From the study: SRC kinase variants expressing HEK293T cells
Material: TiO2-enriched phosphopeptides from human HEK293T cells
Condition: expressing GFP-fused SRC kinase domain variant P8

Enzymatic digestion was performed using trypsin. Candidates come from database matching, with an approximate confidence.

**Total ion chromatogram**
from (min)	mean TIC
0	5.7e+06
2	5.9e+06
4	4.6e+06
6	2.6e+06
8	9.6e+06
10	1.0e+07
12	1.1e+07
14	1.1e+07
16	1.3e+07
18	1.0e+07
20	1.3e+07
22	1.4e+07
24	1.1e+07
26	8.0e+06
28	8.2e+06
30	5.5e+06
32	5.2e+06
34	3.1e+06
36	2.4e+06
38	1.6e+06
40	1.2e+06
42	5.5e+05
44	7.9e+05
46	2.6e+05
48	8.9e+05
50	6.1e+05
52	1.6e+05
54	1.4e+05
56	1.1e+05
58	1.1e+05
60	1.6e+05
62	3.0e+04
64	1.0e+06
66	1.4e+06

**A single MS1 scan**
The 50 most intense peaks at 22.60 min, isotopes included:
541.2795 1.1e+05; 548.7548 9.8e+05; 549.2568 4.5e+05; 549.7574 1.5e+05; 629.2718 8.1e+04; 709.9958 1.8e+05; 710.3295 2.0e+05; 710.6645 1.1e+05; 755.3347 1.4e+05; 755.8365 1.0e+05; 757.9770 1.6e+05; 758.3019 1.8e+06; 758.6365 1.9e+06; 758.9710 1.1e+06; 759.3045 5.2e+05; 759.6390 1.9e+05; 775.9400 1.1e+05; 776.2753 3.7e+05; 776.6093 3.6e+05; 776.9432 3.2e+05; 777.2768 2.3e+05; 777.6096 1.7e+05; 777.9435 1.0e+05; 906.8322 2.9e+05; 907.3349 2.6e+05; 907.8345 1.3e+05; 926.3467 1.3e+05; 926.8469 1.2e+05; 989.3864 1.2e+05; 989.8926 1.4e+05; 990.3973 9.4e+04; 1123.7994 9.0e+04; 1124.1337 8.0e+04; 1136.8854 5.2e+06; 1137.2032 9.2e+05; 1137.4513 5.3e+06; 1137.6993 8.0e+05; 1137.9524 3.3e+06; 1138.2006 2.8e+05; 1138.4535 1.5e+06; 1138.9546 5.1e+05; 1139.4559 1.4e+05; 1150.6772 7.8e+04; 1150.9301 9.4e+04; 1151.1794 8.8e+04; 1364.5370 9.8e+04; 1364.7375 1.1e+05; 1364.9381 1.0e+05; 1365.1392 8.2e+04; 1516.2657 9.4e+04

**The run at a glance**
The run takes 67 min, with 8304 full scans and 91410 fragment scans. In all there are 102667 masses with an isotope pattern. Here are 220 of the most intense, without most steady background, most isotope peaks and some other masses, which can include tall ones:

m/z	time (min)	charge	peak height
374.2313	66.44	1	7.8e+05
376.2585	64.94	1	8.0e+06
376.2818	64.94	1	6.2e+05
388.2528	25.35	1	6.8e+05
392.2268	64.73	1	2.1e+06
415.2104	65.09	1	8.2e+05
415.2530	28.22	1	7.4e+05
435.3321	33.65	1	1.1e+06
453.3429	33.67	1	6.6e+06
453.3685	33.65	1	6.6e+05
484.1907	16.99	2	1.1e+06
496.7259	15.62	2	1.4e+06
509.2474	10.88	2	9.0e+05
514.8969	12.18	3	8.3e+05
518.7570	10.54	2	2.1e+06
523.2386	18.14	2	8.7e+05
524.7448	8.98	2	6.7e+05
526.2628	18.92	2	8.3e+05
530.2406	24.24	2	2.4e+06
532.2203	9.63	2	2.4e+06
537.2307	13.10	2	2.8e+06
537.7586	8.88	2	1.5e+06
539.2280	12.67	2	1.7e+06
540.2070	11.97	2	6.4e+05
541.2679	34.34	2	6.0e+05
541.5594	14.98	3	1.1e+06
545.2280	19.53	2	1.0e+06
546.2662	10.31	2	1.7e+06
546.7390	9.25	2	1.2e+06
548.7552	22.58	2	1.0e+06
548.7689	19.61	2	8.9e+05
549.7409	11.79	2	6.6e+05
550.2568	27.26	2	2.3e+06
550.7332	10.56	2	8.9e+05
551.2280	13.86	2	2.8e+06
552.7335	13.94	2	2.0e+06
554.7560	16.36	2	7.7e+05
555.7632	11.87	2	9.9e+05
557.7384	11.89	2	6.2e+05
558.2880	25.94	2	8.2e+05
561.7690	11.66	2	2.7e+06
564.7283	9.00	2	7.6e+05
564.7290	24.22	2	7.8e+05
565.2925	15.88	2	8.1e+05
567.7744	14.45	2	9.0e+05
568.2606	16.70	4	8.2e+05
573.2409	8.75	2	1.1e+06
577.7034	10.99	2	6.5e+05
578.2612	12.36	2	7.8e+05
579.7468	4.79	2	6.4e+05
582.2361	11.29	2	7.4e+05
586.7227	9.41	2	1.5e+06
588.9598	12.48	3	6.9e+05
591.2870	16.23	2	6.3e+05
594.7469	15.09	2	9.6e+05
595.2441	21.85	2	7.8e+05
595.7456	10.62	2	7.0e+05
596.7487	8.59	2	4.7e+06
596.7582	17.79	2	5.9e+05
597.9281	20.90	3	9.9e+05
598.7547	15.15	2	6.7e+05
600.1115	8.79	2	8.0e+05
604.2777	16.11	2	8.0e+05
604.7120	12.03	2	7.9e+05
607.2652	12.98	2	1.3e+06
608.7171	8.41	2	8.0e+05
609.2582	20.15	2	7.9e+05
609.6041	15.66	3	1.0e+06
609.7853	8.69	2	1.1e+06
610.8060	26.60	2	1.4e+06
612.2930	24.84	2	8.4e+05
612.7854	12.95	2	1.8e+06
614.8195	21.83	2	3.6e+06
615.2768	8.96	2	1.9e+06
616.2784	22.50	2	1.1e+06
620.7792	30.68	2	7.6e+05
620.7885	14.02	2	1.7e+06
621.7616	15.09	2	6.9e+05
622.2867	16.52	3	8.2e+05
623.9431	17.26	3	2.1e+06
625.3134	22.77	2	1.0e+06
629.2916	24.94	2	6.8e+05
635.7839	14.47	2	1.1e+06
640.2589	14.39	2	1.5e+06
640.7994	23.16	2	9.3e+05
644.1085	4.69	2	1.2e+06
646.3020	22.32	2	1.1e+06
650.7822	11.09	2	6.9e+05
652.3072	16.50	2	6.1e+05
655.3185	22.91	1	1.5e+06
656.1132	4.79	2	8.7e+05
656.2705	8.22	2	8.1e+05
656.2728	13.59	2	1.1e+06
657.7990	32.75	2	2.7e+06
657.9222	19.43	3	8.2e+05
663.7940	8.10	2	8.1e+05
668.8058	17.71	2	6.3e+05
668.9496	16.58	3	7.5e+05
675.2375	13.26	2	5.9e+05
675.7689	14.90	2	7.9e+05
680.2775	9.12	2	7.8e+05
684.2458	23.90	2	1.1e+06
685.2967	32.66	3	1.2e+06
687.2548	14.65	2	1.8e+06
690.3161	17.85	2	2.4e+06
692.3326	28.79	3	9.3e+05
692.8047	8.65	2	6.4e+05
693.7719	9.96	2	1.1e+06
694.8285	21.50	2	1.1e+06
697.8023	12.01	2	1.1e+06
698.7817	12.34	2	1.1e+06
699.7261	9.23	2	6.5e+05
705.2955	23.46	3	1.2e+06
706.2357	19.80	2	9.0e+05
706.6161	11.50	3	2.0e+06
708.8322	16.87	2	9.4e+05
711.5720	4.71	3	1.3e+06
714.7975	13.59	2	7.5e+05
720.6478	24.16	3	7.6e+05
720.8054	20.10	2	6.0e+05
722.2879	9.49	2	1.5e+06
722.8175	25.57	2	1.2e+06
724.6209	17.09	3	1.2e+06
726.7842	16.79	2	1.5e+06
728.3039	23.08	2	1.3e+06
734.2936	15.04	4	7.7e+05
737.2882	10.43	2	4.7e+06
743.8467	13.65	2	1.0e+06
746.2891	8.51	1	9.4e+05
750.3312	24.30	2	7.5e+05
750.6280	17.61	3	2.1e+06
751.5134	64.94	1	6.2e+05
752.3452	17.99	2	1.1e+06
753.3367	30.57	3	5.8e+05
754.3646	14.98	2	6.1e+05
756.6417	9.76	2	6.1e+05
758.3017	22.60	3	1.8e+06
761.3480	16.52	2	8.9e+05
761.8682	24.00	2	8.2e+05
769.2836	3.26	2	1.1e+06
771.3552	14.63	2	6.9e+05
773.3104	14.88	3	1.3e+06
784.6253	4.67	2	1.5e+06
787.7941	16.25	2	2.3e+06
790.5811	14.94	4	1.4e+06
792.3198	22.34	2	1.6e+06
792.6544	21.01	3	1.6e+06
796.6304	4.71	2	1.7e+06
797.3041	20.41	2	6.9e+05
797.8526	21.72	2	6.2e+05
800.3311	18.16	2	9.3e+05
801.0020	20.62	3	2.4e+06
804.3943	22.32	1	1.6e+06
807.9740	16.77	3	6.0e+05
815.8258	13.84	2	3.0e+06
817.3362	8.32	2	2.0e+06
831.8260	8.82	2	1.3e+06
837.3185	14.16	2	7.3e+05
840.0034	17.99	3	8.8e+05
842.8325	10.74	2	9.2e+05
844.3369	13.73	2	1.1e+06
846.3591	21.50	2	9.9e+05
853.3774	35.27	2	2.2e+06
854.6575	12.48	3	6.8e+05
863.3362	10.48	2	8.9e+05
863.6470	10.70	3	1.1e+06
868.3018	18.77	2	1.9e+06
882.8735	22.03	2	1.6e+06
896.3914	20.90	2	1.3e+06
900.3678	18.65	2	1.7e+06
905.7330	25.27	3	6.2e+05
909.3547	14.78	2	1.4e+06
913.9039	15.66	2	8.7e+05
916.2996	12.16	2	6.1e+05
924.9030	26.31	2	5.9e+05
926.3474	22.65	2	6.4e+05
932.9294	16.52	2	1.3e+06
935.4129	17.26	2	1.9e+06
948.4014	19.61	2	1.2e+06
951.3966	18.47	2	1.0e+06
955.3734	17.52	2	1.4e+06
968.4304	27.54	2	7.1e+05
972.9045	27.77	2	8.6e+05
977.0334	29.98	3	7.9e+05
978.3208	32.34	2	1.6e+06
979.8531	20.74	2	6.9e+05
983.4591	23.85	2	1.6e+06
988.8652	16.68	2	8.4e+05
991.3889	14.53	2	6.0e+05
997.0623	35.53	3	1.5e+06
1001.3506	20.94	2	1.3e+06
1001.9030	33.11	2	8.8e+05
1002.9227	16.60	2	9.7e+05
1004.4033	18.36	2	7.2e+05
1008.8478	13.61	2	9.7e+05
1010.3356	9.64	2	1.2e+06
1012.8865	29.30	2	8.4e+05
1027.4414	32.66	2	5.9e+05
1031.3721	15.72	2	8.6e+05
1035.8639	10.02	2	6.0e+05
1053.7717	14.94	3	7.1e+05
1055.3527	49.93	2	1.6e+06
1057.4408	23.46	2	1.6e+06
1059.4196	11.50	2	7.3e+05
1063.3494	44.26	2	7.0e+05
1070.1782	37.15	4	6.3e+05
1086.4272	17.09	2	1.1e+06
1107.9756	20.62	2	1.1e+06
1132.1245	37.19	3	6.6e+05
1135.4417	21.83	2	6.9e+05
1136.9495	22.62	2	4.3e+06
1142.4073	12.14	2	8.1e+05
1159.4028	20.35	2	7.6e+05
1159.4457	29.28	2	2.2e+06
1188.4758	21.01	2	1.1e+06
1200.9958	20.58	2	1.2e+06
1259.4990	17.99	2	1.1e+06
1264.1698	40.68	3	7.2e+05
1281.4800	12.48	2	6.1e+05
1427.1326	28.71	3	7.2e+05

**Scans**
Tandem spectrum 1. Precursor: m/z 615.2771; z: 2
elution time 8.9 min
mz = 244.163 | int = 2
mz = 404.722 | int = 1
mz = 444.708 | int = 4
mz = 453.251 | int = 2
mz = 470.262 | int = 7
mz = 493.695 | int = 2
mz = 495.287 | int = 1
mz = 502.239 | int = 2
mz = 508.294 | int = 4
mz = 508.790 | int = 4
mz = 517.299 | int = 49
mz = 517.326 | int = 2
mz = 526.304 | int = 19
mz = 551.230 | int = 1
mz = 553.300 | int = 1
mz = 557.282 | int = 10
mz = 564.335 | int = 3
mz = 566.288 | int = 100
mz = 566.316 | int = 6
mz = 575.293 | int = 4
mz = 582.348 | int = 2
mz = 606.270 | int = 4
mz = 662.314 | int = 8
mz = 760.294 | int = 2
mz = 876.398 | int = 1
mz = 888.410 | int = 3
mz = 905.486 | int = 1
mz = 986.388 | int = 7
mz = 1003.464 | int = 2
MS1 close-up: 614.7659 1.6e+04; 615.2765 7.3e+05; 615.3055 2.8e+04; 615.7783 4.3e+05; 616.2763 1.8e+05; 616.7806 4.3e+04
ID: RVS(+79.97)RT(+79.97)PEPK (very high)
Explained peaks:
y2 244.163
b7-H3PO4++ 444.708
y4 470.262
b7++ 493.695
y5-H3PO4 553.300
precursor-H3PO4++ 566.288
precursor-H2O++ 606.270
b5-H3PO4 662.314
b5 760.294
y7-H3PO4 876.398
b7-H3PO4 888.410
b7 986.388

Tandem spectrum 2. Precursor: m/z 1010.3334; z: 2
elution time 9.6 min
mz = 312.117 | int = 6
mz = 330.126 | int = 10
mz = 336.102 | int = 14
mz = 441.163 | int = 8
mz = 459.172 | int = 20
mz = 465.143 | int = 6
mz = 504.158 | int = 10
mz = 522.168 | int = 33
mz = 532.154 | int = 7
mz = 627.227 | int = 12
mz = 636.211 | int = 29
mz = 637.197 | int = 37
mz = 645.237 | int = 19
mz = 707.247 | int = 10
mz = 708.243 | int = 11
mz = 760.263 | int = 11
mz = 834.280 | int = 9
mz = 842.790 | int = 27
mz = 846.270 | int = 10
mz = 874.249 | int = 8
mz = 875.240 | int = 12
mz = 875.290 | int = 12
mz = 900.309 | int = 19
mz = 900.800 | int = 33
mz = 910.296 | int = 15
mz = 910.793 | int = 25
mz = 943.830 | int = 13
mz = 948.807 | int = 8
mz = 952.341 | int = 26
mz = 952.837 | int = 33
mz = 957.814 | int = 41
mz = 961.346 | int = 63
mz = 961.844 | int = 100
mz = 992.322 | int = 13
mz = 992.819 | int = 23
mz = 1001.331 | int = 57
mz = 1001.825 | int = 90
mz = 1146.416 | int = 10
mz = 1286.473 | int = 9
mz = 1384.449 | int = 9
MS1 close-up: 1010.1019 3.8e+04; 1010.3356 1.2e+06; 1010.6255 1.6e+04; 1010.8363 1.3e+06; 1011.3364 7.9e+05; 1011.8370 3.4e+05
ID: EAEEGEDDRDS(+79.97)ANGEDDS (very high)
Explained peaks:
b3-H2O 312.117
b3 330.126
y3 336.102
b4-H2O 441.163
b4 459.172
y4 465.143
y5-H2O 504.158
y5 522.168
b6-H2O 627.227
y6 636.211
b6 645.237
y7 707.247
b7 760.263
b15-NH3++ 834.280
b15++ 842.790
y8 874.249
b8 875.290
b16++ 900.309
y16++ 910.296
y16++ M+1 910.793
b17-H2O++ 948.807
b17++ 957.814
precursor-H3PO4++ 961.346
precursor-H3PO4++ M+1 961.844
precursor-H2O++ 1001.331
precursor-NH3++ 1001.825
b10 1146.416
b12-H3PO4 1286.473
b12 1384.449

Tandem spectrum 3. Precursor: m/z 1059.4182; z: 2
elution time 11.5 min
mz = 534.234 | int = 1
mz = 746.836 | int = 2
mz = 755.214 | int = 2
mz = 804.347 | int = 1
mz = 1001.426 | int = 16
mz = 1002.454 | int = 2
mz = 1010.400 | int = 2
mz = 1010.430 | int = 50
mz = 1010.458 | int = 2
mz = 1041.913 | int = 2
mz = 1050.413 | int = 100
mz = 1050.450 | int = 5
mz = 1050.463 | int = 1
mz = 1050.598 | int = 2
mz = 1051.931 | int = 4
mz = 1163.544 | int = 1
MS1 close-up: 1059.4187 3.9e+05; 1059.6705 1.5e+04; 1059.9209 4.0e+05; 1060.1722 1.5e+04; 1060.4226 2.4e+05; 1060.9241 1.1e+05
ID: EVS(+79.97)DDEAEEKEDKEEEK (high)
Explained peaks:
y4 534.234
y12++ 746.836
b6 755.214
y13++ 804.347
precursor-H3PO4++ 1010.430
precursor-H2O++ 1050.413
y9 1163.544

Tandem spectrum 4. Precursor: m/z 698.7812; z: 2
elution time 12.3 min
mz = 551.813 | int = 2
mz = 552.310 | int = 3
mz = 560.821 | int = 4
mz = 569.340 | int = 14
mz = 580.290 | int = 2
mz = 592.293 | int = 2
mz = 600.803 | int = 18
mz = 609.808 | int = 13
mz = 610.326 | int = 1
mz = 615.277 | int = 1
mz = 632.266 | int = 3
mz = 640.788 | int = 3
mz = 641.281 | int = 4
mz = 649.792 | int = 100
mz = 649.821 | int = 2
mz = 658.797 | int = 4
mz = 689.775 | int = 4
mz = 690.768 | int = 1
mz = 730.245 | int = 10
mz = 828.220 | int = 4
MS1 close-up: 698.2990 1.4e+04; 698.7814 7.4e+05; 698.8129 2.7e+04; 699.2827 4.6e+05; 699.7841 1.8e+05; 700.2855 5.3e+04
ID: S(+79.97)RS(+79.97)RT(+79.97)PPVTR (very low)
Explained peaks:
y5-NH3 552.310
y5 569.340
y9++ 615.277
precursor-H3PO4++ 649.792
precursor-H2O++ 689.775
b5-H3PO4 730.245
b5 828.220

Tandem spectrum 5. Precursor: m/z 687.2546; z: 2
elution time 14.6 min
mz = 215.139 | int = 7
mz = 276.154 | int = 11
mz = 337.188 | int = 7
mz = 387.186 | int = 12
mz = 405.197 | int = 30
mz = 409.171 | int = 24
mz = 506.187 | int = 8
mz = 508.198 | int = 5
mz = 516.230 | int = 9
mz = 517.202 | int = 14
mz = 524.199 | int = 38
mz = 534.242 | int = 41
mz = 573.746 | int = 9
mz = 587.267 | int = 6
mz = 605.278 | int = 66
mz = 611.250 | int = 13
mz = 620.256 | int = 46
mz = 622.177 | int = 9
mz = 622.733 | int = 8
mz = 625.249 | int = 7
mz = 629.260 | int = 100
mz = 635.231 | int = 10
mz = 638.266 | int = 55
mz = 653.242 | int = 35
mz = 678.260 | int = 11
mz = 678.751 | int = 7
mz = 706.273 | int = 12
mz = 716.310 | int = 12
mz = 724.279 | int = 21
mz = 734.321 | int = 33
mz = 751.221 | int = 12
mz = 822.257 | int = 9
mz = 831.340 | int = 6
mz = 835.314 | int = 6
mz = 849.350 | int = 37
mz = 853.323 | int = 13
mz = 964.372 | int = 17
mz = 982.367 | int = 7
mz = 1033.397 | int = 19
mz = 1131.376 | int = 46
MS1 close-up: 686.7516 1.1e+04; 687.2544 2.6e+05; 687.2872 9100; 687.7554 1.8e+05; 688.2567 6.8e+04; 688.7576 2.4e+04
ID: EIS(+79.97)DDEAEEEK (very high)
Explained peaks:
a2 215.139
y2 276.154
y3-H2O 387.186
y3 405.197
y4-H2O 516.230
y9-H3PO4++ 517.202
y4 534.242
y10-H3PO4++ 573.746
y5-H2O 587.267
y5 605.278
b5-H2O 622.177
y10++ 622.733
precursor-H3PO4++ 638.266
y6-H2O 716.310
y6 734.321
b6-H2O 751.221
b7-H2O 822.257
y7-H2O 831.340
y7 849.350
y8 964.372
y9-H3PO4 1033.397
y9 1131.376

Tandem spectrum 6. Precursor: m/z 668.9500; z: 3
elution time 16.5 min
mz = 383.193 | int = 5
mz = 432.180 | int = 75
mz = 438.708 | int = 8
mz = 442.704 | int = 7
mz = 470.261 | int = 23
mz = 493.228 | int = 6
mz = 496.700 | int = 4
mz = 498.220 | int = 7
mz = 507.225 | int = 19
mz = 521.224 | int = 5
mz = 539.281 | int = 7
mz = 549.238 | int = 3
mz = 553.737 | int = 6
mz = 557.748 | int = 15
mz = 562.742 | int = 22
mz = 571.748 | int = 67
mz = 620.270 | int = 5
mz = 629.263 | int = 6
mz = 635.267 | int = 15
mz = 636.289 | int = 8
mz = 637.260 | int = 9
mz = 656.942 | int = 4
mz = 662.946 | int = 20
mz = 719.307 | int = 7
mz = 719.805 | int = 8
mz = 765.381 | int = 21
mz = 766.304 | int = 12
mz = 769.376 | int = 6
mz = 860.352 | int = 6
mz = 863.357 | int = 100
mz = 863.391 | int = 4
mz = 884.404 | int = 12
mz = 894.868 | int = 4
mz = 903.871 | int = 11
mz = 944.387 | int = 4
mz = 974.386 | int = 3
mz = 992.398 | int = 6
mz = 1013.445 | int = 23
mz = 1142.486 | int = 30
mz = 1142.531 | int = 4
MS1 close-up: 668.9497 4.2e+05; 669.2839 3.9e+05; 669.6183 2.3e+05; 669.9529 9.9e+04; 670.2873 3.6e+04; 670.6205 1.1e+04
ID: TPSPKEEDEEPES(+79.97)PPEK (very high)
Explained peaks:
b4 383.193
y7++ 432.180
b8++ 442.704
y4 470.261
y8++ 496.700
b9-H2O++ 498.220
b9++ 507.225
y5-H3PO4 539.281
b10-H2O++ 562.742
b10++ 571.748
b11++ 620.270
y16+++ 635.267
precursor-H3PO4+++ 636.289
y5 637.260
precursor-H2O+++ 662.946
b13-H3PO4++ 719.307
b13-H3PO4++ M+1 719.805
y7-H3PO4 765.381
y6 766.304
b7 769.376
y14++ 860.352
y7 863.357
b8 884.404
y15-H2O++ 894.868
y15++ 903.871
y8-H2O 974.386
y8 992.398
b9 1013.445
b10 1142.486

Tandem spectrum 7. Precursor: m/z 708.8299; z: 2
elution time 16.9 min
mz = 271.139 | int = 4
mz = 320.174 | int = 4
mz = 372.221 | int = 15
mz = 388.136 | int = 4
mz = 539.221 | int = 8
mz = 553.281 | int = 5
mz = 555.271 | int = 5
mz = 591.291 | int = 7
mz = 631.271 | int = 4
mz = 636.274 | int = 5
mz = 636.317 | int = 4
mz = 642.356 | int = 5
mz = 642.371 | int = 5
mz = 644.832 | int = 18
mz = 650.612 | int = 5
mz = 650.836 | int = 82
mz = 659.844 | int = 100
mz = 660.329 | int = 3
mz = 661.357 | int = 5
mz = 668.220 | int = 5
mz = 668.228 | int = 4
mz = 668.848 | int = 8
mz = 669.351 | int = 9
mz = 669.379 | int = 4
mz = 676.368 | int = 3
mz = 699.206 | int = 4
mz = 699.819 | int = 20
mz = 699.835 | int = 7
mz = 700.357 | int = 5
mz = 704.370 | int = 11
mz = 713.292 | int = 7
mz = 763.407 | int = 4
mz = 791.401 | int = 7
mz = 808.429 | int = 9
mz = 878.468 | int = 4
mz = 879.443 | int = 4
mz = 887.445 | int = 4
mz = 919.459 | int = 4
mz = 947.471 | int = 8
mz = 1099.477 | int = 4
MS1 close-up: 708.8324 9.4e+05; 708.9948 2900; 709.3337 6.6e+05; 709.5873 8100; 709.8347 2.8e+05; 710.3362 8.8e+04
ID: RYPSSISSS(+79.97)PQK (high) / RYPSSISS(+79.97)SPQK (very low)
These differ only in where the modification sits.
Explained peaks (top candidate):
b2 320.174
y3 372.221
y4 539.221
b5 591.291
precursor-H3PO4++ 659.844
precursor-H2O++ 699.819
b6 704.370
y6 713.292
a7 763.407
b7 791.401
b9-H3PO4 947.471

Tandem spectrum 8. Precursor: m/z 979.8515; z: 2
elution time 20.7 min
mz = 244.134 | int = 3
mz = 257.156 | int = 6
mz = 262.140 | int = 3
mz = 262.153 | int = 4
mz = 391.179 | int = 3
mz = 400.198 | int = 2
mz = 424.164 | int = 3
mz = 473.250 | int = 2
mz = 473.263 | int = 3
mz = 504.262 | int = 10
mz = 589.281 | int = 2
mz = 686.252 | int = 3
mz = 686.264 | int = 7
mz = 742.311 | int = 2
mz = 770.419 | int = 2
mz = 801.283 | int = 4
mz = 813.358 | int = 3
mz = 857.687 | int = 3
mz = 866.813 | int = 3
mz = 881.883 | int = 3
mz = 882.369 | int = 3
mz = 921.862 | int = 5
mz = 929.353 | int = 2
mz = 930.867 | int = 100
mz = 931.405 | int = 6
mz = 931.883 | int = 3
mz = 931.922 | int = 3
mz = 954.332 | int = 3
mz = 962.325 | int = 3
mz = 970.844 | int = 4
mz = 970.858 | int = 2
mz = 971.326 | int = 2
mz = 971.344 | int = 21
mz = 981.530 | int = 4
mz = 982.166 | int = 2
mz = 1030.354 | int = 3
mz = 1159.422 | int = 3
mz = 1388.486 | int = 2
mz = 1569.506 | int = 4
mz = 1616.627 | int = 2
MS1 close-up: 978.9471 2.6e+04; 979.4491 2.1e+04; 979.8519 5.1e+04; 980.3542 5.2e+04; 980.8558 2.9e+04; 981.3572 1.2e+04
ID: KQS(+79.97)FDDNDS(+79.97)EELEDK (very high)
Explained peaks:
y2 262.140
y3 391.179
b3 424.164
b4-H3PO4 473.250
y4 504.262
b5 686.252
b6 801.283
y14-H3PO4++ 866.813
y7 929.353
precursor-H3PO4++ 930.867
precursor-H2O++ 970.844
precursor-NH3++ 971.344
b8 1030.354
y11 1388.486

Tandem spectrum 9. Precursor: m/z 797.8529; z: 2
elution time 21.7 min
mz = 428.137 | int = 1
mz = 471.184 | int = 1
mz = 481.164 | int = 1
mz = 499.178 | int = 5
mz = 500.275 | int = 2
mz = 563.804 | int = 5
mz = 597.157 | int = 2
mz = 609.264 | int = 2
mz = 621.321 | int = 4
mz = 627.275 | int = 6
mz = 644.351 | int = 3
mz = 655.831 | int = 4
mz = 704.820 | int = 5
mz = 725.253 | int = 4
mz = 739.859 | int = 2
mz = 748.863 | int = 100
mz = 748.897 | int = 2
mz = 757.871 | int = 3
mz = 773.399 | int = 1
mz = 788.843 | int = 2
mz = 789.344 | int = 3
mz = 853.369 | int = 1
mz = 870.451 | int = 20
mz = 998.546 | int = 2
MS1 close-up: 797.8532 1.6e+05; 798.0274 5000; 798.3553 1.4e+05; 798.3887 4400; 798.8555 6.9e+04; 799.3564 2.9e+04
ID: ADS(+79.97)DGAKPEPVAMAR (very high)
Explained peaks:
b5-H3PO4 428.137
b6-H3PO4 499.178
y11++ 563.804
b6 597.157
y12++ 621.321
b7-H3PO4 627.275
y6 644.351
y13-H3PO4++ 655.831
y13++ 704.820
b7 725.253
precursor-H3PO4++ 748.863
y7 773.399
precursor-H2O++ 788.843
precursor-NH3++ 789.344
b9-H3PO4 853.369
y8 870.451
y9 998.546

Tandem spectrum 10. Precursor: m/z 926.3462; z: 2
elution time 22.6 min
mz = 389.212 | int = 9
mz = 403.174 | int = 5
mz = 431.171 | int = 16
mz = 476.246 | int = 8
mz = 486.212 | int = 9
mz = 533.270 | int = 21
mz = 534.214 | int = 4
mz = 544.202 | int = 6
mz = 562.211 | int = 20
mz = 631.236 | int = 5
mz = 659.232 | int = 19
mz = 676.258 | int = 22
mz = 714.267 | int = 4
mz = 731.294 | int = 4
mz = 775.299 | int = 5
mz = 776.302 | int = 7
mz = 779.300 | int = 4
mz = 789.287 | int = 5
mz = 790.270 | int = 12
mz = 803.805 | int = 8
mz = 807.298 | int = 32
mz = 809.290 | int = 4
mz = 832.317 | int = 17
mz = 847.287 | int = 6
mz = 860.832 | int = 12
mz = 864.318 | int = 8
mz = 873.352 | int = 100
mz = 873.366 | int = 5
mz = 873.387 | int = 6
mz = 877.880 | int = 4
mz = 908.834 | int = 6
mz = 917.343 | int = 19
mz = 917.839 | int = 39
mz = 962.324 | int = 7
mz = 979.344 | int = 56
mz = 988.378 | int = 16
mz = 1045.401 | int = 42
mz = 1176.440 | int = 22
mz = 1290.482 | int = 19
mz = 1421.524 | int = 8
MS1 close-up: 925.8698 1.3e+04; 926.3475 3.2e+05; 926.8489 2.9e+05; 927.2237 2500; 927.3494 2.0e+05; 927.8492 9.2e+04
ID: MGGGGAMNMGDPY(+79.97)GSGGQK (very high)
Explained peaks:
y4 389.212
a6 403.174
b6 431.171
y5 476.246
y6 533.270
a7 534.214
b7-H2O 544.202
b7 562.211
b8-NH3 659.232
b8 676.258
y15++ 775.299
y7 776.302
a9 779.300
b9-H2O 789.287
b9-NH3 790.270
y16++ 803.805
b9 807.298
y17++ 832.317
b10-NH3 847.287
y18++ 860.832
b10 864.318
y8 873.352
precursor-H2O++ 917.343
precursor-NH3++ 917.839
b11-NH3 962.324
b11 979.344
y9 988.378
y10 1045.401
y11 1176.440
y12 1290.482
y13 1421.524

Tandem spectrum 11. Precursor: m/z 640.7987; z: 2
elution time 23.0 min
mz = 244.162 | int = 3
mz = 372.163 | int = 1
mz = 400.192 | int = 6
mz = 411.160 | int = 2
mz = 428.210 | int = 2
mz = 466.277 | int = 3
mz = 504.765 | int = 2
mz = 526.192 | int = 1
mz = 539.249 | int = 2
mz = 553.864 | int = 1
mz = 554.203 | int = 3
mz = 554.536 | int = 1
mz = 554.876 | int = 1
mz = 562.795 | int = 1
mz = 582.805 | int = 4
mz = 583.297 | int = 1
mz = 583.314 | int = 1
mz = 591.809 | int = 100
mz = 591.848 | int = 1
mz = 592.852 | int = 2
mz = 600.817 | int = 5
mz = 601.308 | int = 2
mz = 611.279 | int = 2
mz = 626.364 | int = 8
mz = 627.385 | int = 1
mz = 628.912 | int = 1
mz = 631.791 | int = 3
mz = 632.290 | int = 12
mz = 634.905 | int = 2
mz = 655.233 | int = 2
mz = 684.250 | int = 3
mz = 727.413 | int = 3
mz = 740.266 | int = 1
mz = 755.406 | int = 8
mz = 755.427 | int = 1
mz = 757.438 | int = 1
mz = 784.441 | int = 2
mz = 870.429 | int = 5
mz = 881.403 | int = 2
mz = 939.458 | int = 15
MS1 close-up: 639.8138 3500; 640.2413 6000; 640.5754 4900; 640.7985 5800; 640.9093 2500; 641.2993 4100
ID: RAGDLLEDS(+79.97)PK (very high)
Explained peaks:
y2 244.162
b4 400.192
y3 411.160
y4-H3PO4 428.210
y4 526.192
precursor-H3PO4++ 591.809
b6 626.364
precursor-H2O++ 631.791
precursor-NH3++ 632.290
y5 655.233
a7 727.413
b7 755.406
b8 870.429
y7 881.403
b9-H3PO4 939.458

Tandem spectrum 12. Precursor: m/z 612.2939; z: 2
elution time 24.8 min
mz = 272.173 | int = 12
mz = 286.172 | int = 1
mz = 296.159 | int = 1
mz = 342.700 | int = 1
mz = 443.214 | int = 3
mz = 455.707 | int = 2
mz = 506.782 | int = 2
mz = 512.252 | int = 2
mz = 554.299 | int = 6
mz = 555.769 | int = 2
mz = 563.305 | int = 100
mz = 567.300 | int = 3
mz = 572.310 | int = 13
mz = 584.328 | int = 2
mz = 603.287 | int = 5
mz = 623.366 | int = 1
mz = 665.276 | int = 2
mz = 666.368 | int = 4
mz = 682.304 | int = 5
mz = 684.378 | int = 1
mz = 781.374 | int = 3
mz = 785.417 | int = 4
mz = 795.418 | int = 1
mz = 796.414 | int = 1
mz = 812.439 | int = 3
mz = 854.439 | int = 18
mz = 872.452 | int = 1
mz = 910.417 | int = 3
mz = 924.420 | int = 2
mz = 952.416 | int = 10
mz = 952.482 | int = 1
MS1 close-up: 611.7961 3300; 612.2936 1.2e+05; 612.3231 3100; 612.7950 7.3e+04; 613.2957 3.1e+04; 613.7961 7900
ID: (+42.01)-ASLEVSRS(+79.97)PR (very high)
Explained peaks:
y2 272.173
b3-H2O 296.159
b4 443.214
y7++ 455.707
y9-H3PO4++ 506.782
y8++ 512.252
y9++ 555.769
precursor-H3PO4++ 563.305
y5-H3PO4 584.328
precursor-H2O++ 603.287
y5-NH3 665.276
y5 682.304
y6 781.374
b7 785.417
y7-H3PO4 812.439
b8-H3PO4 854.439
y7 910.417
a8 924.420
b8 952.416

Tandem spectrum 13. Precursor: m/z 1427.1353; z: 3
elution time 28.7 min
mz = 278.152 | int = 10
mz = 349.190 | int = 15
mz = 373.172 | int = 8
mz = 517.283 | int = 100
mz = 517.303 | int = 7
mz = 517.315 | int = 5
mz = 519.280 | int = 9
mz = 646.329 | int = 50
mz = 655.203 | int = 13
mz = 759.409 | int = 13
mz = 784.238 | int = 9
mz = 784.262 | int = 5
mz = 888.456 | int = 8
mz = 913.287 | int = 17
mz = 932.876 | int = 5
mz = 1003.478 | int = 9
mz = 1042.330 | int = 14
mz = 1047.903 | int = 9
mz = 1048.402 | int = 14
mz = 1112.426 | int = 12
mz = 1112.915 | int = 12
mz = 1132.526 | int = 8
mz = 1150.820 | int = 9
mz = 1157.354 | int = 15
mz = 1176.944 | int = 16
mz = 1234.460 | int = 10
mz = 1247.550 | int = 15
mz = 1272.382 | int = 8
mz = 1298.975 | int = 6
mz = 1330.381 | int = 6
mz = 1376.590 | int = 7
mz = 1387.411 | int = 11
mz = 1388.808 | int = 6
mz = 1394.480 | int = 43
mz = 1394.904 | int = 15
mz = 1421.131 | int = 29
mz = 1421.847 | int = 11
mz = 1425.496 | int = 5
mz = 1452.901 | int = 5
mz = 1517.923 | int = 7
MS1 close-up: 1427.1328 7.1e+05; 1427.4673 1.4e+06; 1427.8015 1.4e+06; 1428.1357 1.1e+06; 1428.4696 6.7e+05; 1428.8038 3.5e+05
ID: KEDS(+79.97)DEEEDDDS(+79.97)EEDEEDDEDEDEDEDEIEPAAMK (very high)
Explained peaks:
y2 278.152
y3 349.190
b3 373.172
y5 517.283
y6 646.329
b5 655.203
y7 759.409
b6 784.238
y8 888.456
b7 913.287
y16++ 932.876
y9 1003.478
b8 1042.330
y18++ 1047.903
y18++ M+1 1048.402
y19++ 1112.426
y10 1132.526
b18++ 1150.820
b9 1157.354
y20++ 1176.944
y21++ 1234.460
y11 1247.550
b10 1272.382
y22++ 1298.975
b21++ 1330.381
y12 1376.590
b11 1387.411
precursor-H3PO4+++ 1394.480
b22++ 1394.904
precursor-H2O+++ 1421.131

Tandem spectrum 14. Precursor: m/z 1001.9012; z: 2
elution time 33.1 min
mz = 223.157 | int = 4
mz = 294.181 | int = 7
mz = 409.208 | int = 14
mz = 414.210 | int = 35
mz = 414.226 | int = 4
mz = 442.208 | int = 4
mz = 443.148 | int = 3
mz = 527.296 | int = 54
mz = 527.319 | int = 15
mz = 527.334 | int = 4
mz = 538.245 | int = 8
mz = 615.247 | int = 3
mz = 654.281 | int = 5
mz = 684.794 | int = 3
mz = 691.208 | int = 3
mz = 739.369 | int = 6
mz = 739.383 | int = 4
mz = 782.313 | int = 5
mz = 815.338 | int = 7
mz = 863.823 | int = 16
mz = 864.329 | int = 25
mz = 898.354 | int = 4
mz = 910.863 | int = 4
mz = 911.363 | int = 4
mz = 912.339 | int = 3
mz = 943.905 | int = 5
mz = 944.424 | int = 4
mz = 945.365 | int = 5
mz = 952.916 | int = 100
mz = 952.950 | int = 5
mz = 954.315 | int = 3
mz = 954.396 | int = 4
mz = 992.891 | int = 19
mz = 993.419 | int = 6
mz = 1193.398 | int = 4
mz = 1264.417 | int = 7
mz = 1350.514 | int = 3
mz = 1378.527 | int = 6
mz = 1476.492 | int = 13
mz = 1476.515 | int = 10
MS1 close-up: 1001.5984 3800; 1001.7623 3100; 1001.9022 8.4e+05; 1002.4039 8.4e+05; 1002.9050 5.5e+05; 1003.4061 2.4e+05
ID: IYHLPDAES(+79.97)DEDEDFK (very high)
Explained peaks:
y2 294.181
y3 409.208
b3 414.210
b4 527.296
y4 538.245
b6 739.383
y6 782.313
y14++ 863.823
y14++ M+1 864.329
y15++ 945.365
precursor-H3PO4++ 952.916
precursor-H2O++ 992.891
y9 1193.398
y10 1264.417
b11 1350.514
y12-H3PO4 1378.527
y12 1476.515

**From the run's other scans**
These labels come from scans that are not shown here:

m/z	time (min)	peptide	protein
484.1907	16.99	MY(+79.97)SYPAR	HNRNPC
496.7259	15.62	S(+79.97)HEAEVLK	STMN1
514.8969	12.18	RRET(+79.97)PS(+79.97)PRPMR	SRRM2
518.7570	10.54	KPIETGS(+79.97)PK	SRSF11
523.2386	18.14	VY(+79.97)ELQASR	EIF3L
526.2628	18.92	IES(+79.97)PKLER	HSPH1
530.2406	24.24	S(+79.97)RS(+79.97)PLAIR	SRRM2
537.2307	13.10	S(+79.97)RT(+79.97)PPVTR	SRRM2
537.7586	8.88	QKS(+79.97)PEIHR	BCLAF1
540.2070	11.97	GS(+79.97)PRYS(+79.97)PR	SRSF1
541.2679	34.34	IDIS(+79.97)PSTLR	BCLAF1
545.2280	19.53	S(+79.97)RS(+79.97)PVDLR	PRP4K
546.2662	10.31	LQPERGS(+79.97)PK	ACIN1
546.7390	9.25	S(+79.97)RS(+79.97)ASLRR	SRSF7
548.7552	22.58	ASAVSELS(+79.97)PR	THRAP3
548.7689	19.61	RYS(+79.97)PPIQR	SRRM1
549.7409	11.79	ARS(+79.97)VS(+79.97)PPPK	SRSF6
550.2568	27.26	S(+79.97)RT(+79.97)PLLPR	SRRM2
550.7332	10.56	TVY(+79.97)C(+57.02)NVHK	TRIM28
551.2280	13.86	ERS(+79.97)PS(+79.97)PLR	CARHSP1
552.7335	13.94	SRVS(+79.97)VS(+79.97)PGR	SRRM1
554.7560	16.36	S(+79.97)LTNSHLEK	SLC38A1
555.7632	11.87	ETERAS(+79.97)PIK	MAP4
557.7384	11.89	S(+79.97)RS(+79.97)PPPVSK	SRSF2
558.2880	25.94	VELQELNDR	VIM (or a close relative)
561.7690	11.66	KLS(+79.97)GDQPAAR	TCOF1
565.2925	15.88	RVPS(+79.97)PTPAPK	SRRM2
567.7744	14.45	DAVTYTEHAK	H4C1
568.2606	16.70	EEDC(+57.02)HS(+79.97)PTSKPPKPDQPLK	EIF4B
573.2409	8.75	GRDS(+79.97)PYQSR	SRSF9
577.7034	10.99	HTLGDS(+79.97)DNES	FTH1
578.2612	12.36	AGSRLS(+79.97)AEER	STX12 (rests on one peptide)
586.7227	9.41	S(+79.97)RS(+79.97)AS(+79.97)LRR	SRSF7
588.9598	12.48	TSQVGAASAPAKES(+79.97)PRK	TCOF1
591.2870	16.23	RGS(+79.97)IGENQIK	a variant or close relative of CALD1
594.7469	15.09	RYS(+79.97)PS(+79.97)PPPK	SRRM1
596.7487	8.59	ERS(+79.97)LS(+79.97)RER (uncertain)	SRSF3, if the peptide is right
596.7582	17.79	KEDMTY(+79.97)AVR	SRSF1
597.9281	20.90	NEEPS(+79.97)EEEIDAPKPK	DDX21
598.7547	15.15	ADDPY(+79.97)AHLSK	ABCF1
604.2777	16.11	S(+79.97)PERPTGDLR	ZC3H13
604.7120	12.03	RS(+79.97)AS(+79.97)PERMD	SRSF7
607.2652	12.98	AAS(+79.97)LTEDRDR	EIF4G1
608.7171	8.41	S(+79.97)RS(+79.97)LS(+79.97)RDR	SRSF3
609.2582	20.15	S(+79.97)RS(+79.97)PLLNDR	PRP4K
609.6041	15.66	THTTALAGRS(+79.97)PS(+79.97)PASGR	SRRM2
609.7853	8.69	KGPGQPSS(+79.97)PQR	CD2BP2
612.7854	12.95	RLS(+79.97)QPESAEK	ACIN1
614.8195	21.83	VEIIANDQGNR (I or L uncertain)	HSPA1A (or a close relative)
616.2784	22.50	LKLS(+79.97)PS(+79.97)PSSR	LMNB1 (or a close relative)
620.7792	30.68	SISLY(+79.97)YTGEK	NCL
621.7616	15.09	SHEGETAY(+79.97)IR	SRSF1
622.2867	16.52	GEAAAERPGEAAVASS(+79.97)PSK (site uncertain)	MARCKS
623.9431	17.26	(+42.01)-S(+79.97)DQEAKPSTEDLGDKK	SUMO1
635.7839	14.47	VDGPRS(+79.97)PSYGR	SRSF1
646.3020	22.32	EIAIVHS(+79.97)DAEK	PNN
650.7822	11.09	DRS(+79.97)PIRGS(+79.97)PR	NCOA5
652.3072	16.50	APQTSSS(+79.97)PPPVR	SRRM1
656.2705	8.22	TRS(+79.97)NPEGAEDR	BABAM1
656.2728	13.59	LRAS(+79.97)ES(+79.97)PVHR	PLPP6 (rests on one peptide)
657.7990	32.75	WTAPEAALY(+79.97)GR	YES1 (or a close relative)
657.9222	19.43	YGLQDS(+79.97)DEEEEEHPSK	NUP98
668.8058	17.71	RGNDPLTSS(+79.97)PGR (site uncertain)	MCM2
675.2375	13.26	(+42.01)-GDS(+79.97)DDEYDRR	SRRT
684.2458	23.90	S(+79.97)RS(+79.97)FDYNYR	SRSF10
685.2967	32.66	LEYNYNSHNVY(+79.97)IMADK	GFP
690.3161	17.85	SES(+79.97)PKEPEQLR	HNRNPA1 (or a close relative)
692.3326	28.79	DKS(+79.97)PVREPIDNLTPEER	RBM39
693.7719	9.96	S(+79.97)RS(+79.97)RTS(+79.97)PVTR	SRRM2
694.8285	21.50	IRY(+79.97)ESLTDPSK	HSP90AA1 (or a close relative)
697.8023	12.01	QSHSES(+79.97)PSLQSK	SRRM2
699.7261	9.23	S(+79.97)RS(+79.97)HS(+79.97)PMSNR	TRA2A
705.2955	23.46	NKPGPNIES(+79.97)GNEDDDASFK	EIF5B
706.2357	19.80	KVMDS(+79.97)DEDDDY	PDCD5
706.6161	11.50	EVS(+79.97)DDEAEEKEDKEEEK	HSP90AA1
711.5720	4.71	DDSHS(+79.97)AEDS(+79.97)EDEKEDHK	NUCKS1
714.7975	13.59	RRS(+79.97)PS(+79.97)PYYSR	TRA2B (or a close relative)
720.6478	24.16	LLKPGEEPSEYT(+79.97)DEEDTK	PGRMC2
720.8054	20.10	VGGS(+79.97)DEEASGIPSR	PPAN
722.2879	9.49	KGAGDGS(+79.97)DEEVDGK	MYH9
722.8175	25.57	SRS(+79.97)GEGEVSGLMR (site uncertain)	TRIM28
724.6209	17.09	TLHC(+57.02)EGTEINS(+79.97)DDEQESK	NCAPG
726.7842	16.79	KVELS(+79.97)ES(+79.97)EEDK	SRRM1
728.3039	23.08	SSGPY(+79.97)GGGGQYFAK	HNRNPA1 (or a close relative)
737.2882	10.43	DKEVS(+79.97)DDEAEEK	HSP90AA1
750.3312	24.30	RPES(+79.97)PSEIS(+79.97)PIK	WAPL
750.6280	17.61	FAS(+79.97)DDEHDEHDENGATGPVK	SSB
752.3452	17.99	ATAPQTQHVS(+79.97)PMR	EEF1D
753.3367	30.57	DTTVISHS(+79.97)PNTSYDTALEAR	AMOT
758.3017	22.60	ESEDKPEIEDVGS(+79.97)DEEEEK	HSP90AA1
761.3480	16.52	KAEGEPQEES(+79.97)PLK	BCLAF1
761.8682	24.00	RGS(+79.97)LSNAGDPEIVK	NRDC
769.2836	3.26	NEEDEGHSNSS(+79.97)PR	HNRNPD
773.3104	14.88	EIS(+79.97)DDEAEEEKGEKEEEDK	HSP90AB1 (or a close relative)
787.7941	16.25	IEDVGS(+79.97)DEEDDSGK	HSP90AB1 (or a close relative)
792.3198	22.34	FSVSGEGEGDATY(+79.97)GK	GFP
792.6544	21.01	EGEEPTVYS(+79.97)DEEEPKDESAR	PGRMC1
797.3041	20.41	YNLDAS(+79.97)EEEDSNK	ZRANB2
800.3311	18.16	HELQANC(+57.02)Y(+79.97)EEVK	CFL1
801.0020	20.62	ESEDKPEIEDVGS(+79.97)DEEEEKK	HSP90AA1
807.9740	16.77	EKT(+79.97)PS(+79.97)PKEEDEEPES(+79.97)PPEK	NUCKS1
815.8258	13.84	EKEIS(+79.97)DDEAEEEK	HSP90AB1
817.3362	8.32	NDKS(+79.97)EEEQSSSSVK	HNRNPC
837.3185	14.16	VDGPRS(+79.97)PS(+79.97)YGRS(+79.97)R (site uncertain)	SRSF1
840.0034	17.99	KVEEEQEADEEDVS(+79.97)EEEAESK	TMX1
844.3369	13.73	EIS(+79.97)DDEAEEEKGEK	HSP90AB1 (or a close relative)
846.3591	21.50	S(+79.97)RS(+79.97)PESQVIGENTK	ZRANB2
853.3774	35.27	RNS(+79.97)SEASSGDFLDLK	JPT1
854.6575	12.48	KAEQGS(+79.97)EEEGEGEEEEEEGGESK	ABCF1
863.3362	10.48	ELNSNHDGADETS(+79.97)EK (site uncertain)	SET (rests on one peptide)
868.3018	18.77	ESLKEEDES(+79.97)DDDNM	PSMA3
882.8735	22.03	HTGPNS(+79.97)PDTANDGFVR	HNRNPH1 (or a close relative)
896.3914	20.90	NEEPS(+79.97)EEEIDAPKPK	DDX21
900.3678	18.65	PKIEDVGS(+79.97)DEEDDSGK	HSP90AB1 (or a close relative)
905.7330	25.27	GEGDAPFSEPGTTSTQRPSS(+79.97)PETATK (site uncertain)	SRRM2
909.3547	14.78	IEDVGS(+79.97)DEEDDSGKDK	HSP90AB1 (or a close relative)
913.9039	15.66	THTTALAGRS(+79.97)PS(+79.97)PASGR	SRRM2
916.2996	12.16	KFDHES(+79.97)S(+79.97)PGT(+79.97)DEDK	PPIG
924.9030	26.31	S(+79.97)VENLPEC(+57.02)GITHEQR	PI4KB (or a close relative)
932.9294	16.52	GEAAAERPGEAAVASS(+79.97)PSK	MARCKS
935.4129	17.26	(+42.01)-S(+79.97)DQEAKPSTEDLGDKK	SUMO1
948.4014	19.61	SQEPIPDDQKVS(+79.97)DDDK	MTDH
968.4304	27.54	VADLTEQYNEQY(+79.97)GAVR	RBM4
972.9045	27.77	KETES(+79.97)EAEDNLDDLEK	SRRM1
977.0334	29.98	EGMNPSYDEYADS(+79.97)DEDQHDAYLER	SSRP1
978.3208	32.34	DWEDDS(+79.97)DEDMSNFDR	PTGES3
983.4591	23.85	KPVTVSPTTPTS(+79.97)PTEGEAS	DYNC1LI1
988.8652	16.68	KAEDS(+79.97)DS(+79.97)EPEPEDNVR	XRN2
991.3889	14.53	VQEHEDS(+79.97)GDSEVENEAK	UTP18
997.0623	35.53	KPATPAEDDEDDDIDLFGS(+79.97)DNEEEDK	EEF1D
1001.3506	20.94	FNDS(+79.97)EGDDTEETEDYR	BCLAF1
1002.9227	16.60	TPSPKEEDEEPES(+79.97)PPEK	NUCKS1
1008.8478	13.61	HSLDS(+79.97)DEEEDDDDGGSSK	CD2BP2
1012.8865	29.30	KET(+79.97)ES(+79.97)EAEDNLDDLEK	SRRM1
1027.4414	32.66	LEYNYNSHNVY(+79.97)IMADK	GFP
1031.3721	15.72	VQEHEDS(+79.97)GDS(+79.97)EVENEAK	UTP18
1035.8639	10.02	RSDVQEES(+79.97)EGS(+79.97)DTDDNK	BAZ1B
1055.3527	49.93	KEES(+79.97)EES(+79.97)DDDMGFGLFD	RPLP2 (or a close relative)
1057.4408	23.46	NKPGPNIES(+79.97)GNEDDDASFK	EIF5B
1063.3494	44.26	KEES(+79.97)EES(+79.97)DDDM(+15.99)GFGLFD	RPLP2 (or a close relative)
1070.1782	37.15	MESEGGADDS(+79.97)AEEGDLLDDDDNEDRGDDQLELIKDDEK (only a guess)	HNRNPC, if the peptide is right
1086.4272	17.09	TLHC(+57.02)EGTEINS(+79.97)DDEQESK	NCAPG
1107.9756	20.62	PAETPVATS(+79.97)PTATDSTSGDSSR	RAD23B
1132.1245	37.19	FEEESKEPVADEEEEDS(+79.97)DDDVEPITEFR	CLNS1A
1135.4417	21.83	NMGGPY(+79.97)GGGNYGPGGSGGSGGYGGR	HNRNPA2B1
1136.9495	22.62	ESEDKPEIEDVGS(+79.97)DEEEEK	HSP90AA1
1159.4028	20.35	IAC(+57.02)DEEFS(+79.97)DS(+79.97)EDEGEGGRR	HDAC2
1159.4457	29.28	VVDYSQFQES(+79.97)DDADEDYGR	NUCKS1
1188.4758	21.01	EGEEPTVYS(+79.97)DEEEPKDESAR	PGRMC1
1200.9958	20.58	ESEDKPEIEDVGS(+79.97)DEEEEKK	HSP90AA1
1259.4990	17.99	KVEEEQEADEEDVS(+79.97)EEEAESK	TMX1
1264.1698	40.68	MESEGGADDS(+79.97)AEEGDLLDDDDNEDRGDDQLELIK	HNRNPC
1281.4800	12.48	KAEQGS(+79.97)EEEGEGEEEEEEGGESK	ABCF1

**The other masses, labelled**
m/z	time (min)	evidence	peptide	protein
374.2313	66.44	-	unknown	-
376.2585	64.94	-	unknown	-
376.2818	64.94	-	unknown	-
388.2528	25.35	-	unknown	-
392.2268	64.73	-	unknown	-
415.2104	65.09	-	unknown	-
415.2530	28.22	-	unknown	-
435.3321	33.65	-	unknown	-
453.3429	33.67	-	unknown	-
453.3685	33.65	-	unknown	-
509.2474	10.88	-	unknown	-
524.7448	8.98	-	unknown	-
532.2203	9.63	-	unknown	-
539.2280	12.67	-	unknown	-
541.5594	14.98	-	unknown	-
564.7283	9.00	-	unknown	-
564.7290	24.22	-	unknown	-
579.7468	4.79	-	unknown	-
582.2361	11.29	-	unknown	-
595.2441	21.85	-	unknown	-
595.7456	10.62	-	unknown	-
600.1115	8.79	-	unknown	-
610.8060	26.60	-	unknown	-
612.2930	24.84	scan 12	(+42.01)-ASLEVSRS(+79.97)PR	DPM1
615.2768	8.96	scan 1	RVS(+79.97)RT(+79.97)PEPK	SRRM1
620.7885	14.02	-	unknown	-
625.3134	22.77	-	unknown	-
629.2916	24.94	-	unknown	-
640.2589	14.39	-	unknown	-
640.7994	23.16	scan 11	RAGDLLEDS(+79.97)PK	HDGF
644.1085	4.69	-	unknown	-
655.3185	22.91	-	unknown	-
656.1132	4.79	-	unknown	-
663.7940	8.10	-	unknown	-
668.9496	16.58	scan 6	TPSPKEEDEEPES(+79.97)PPEK	NUCKS1
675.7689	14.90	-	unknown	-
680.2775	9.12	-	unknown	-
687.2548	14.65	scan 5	EIS(+79.97)DDEAEEEK	HSP90AB1 (or a close relative)
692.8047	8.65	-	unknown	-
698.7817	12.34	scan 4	S(+79.97)RS(+79.97)RT(+79.97)PPVTR (only a guess)	SRRM2, if the peptide is right
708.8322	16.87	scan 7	RYPSSISSS(+79.97)PQK (site uncertain)	UBAP2L
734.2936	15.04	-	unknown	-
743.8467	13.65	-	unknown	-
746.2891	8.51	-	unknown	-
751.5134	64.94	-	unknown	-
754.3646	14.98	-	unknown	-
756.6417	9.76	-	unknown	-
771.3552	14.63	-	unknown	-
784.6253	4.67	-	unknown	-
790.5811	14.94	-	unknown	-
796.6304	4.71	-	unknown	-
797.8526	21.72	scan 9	ADS(+79.97)DGAKPEPVAMAR	HDGFL2
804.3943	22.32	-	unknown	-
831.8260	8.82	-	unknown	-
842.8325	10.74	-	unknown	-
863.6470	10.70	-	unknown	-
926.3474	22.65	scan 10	MGGGGAMNMGDPY(+79.97)GSGGQK	SFPQ
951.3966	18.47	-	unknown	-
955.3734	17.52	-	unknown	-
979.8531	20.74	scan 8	KQS(+79.97)FDDNDS(+79.97)EELEDK	EIF5B
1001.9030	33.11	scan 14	IYHLPDAES(+79.97)DEDEDFK	SEPTIN2
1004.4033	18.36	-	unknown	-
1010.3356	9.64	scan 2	EAEEGEDDRDS(+79.97)ANGEDDS	HNRNPC
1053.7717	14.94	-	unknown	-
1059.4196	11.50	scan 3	EVS(+79.97)DDEAEEKEDKEEEK	HSP90AA1
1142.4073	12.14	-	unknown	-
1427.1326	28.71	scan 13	KEDS(+79.97)DEEEDDDS(+79.97)EEDEEDDEDEDEDEDEIEPAAMK	NCL

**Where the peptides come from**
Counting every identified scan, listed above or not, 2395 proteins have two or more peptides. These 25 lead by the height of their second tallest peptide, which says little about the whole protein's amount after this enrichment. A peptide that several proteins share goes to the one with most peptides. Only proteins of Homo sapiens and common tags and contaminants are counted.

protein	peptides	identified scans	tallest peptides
Heat shock protein HSP 90-alpha (HSP90AA1, P07900)	61	234	4.7e+06 4.3e+06 2.4e+06
Serine/arginine repetitive matrix protein 2 (SRRM2, Q9UQ35)	129	554	2.8e+06 2.4e+06 2.3e+06
Heat shock protein HSP 90-beta (HSP90AB1, P08238)	27	129	3.0e+06 2.3e+06 1.8e+06
Serine/arginine repetitive matrix protein 1 (SRRM1, Q8IYB3)	52	264	2.0e+06 1.9e+06 1.5e+06
Apoptotic chromatin condensation inducer in the nucleus (ACIN1, Q9UKV3)	21	54	1.8e+06 1.7e+06 3.9e+05
Calnexin (CANX, P27824)	16	157	3.2e+06 1.5e+06 1.2e+06
Bcl-2-associated transcription factor 1 (BCLAF1, Q9NYF8)	39	116	1.7e+06 1.5e+06 1.4e+06
Nuclear ubiquitous casein and cyclin-dependent kinase substrate 1 (NUCKS1, Q9H1E3)	24	189	2.2e+06 1.3e+06 9.7e+05
Heterogeneous nuclear ribonucleoprotein A1 (HNRNPA1, P09651)	12	52	2.4e+06 1.3e+06 4.0e+05
Heterogeneous nuclear ribonucleoproteins C1/C2 (HNRNPC, P07910)	26	106	2.0e+06 1.2e+06 1.1e+06
Green fluorescent protein (GFP, P42212, Aequorea victoria)	11	79	1.6e+06 1.2e+06 2.6e+05
Elongation factor 1-delta (EEF1D, P29692)	23	99	1.5e+06 1.1e+06 6.1e+04
CD2 antigen cytoplasmic tail-binding protein 2 (CD2BP2, O95400)	6	28	1.1e+06 9.7e+05 1.4e+04
Eukaryotic translation initiation factor 5B (EIF5B, O60841)	27	83	1.6e+06 9.4e+05 6.9e+05
Transcription intermediary factor 1-beta (TRIM28, Q13263)	17	64	1.2e+06 8.9e+05 4.2e+05
Vimentin (VIM, P08670)	18	73	2.6e+06 8.2e+05 3.7e+05
Serine/arginine-rich splicing factor 3 (SRSF3, P84103)	5	17	4.7e+06 8.0e+05 9.5e+04
Serine/threonine-protein kinase PRP4 homolog (PRP4K, Q13523)	14	29	1.0e+06 7.9e+05 4.1e+05
Serine/arginine-rich splicing factor 7 (SRSF7, Q16629)	8	21	1.5e+06 7.9e+05 8.1e+04
Serine/arginine-rich splicing factor 1 (SRSF1, Q07955)	14	46	1.1e+06 7.3e+05 6.9e+05
Nucleolin (NCL, P19338)	20	63	7.6e+05 7.2e+05 1.4e+05
Treacle protein (TCOF1, Q13428)	20	63	2.7e+06 6.9e+05 3.4e+05
Zinc finger Ran-binding domain-containing protein 2 (ZRANB2, O95218)	16	62	9.0e+05 6.9e+05 3.6e+05
ATP-binding cassette sub-family F member 1 (ABCF1, Q8NE71)	21	69	6.8e+05 6.7e+05 3.3e+05
DNA replication licensing factor MCM2 (MCM2, P49736)	16	57	1.3e+06 6.3e+05 5.4e+05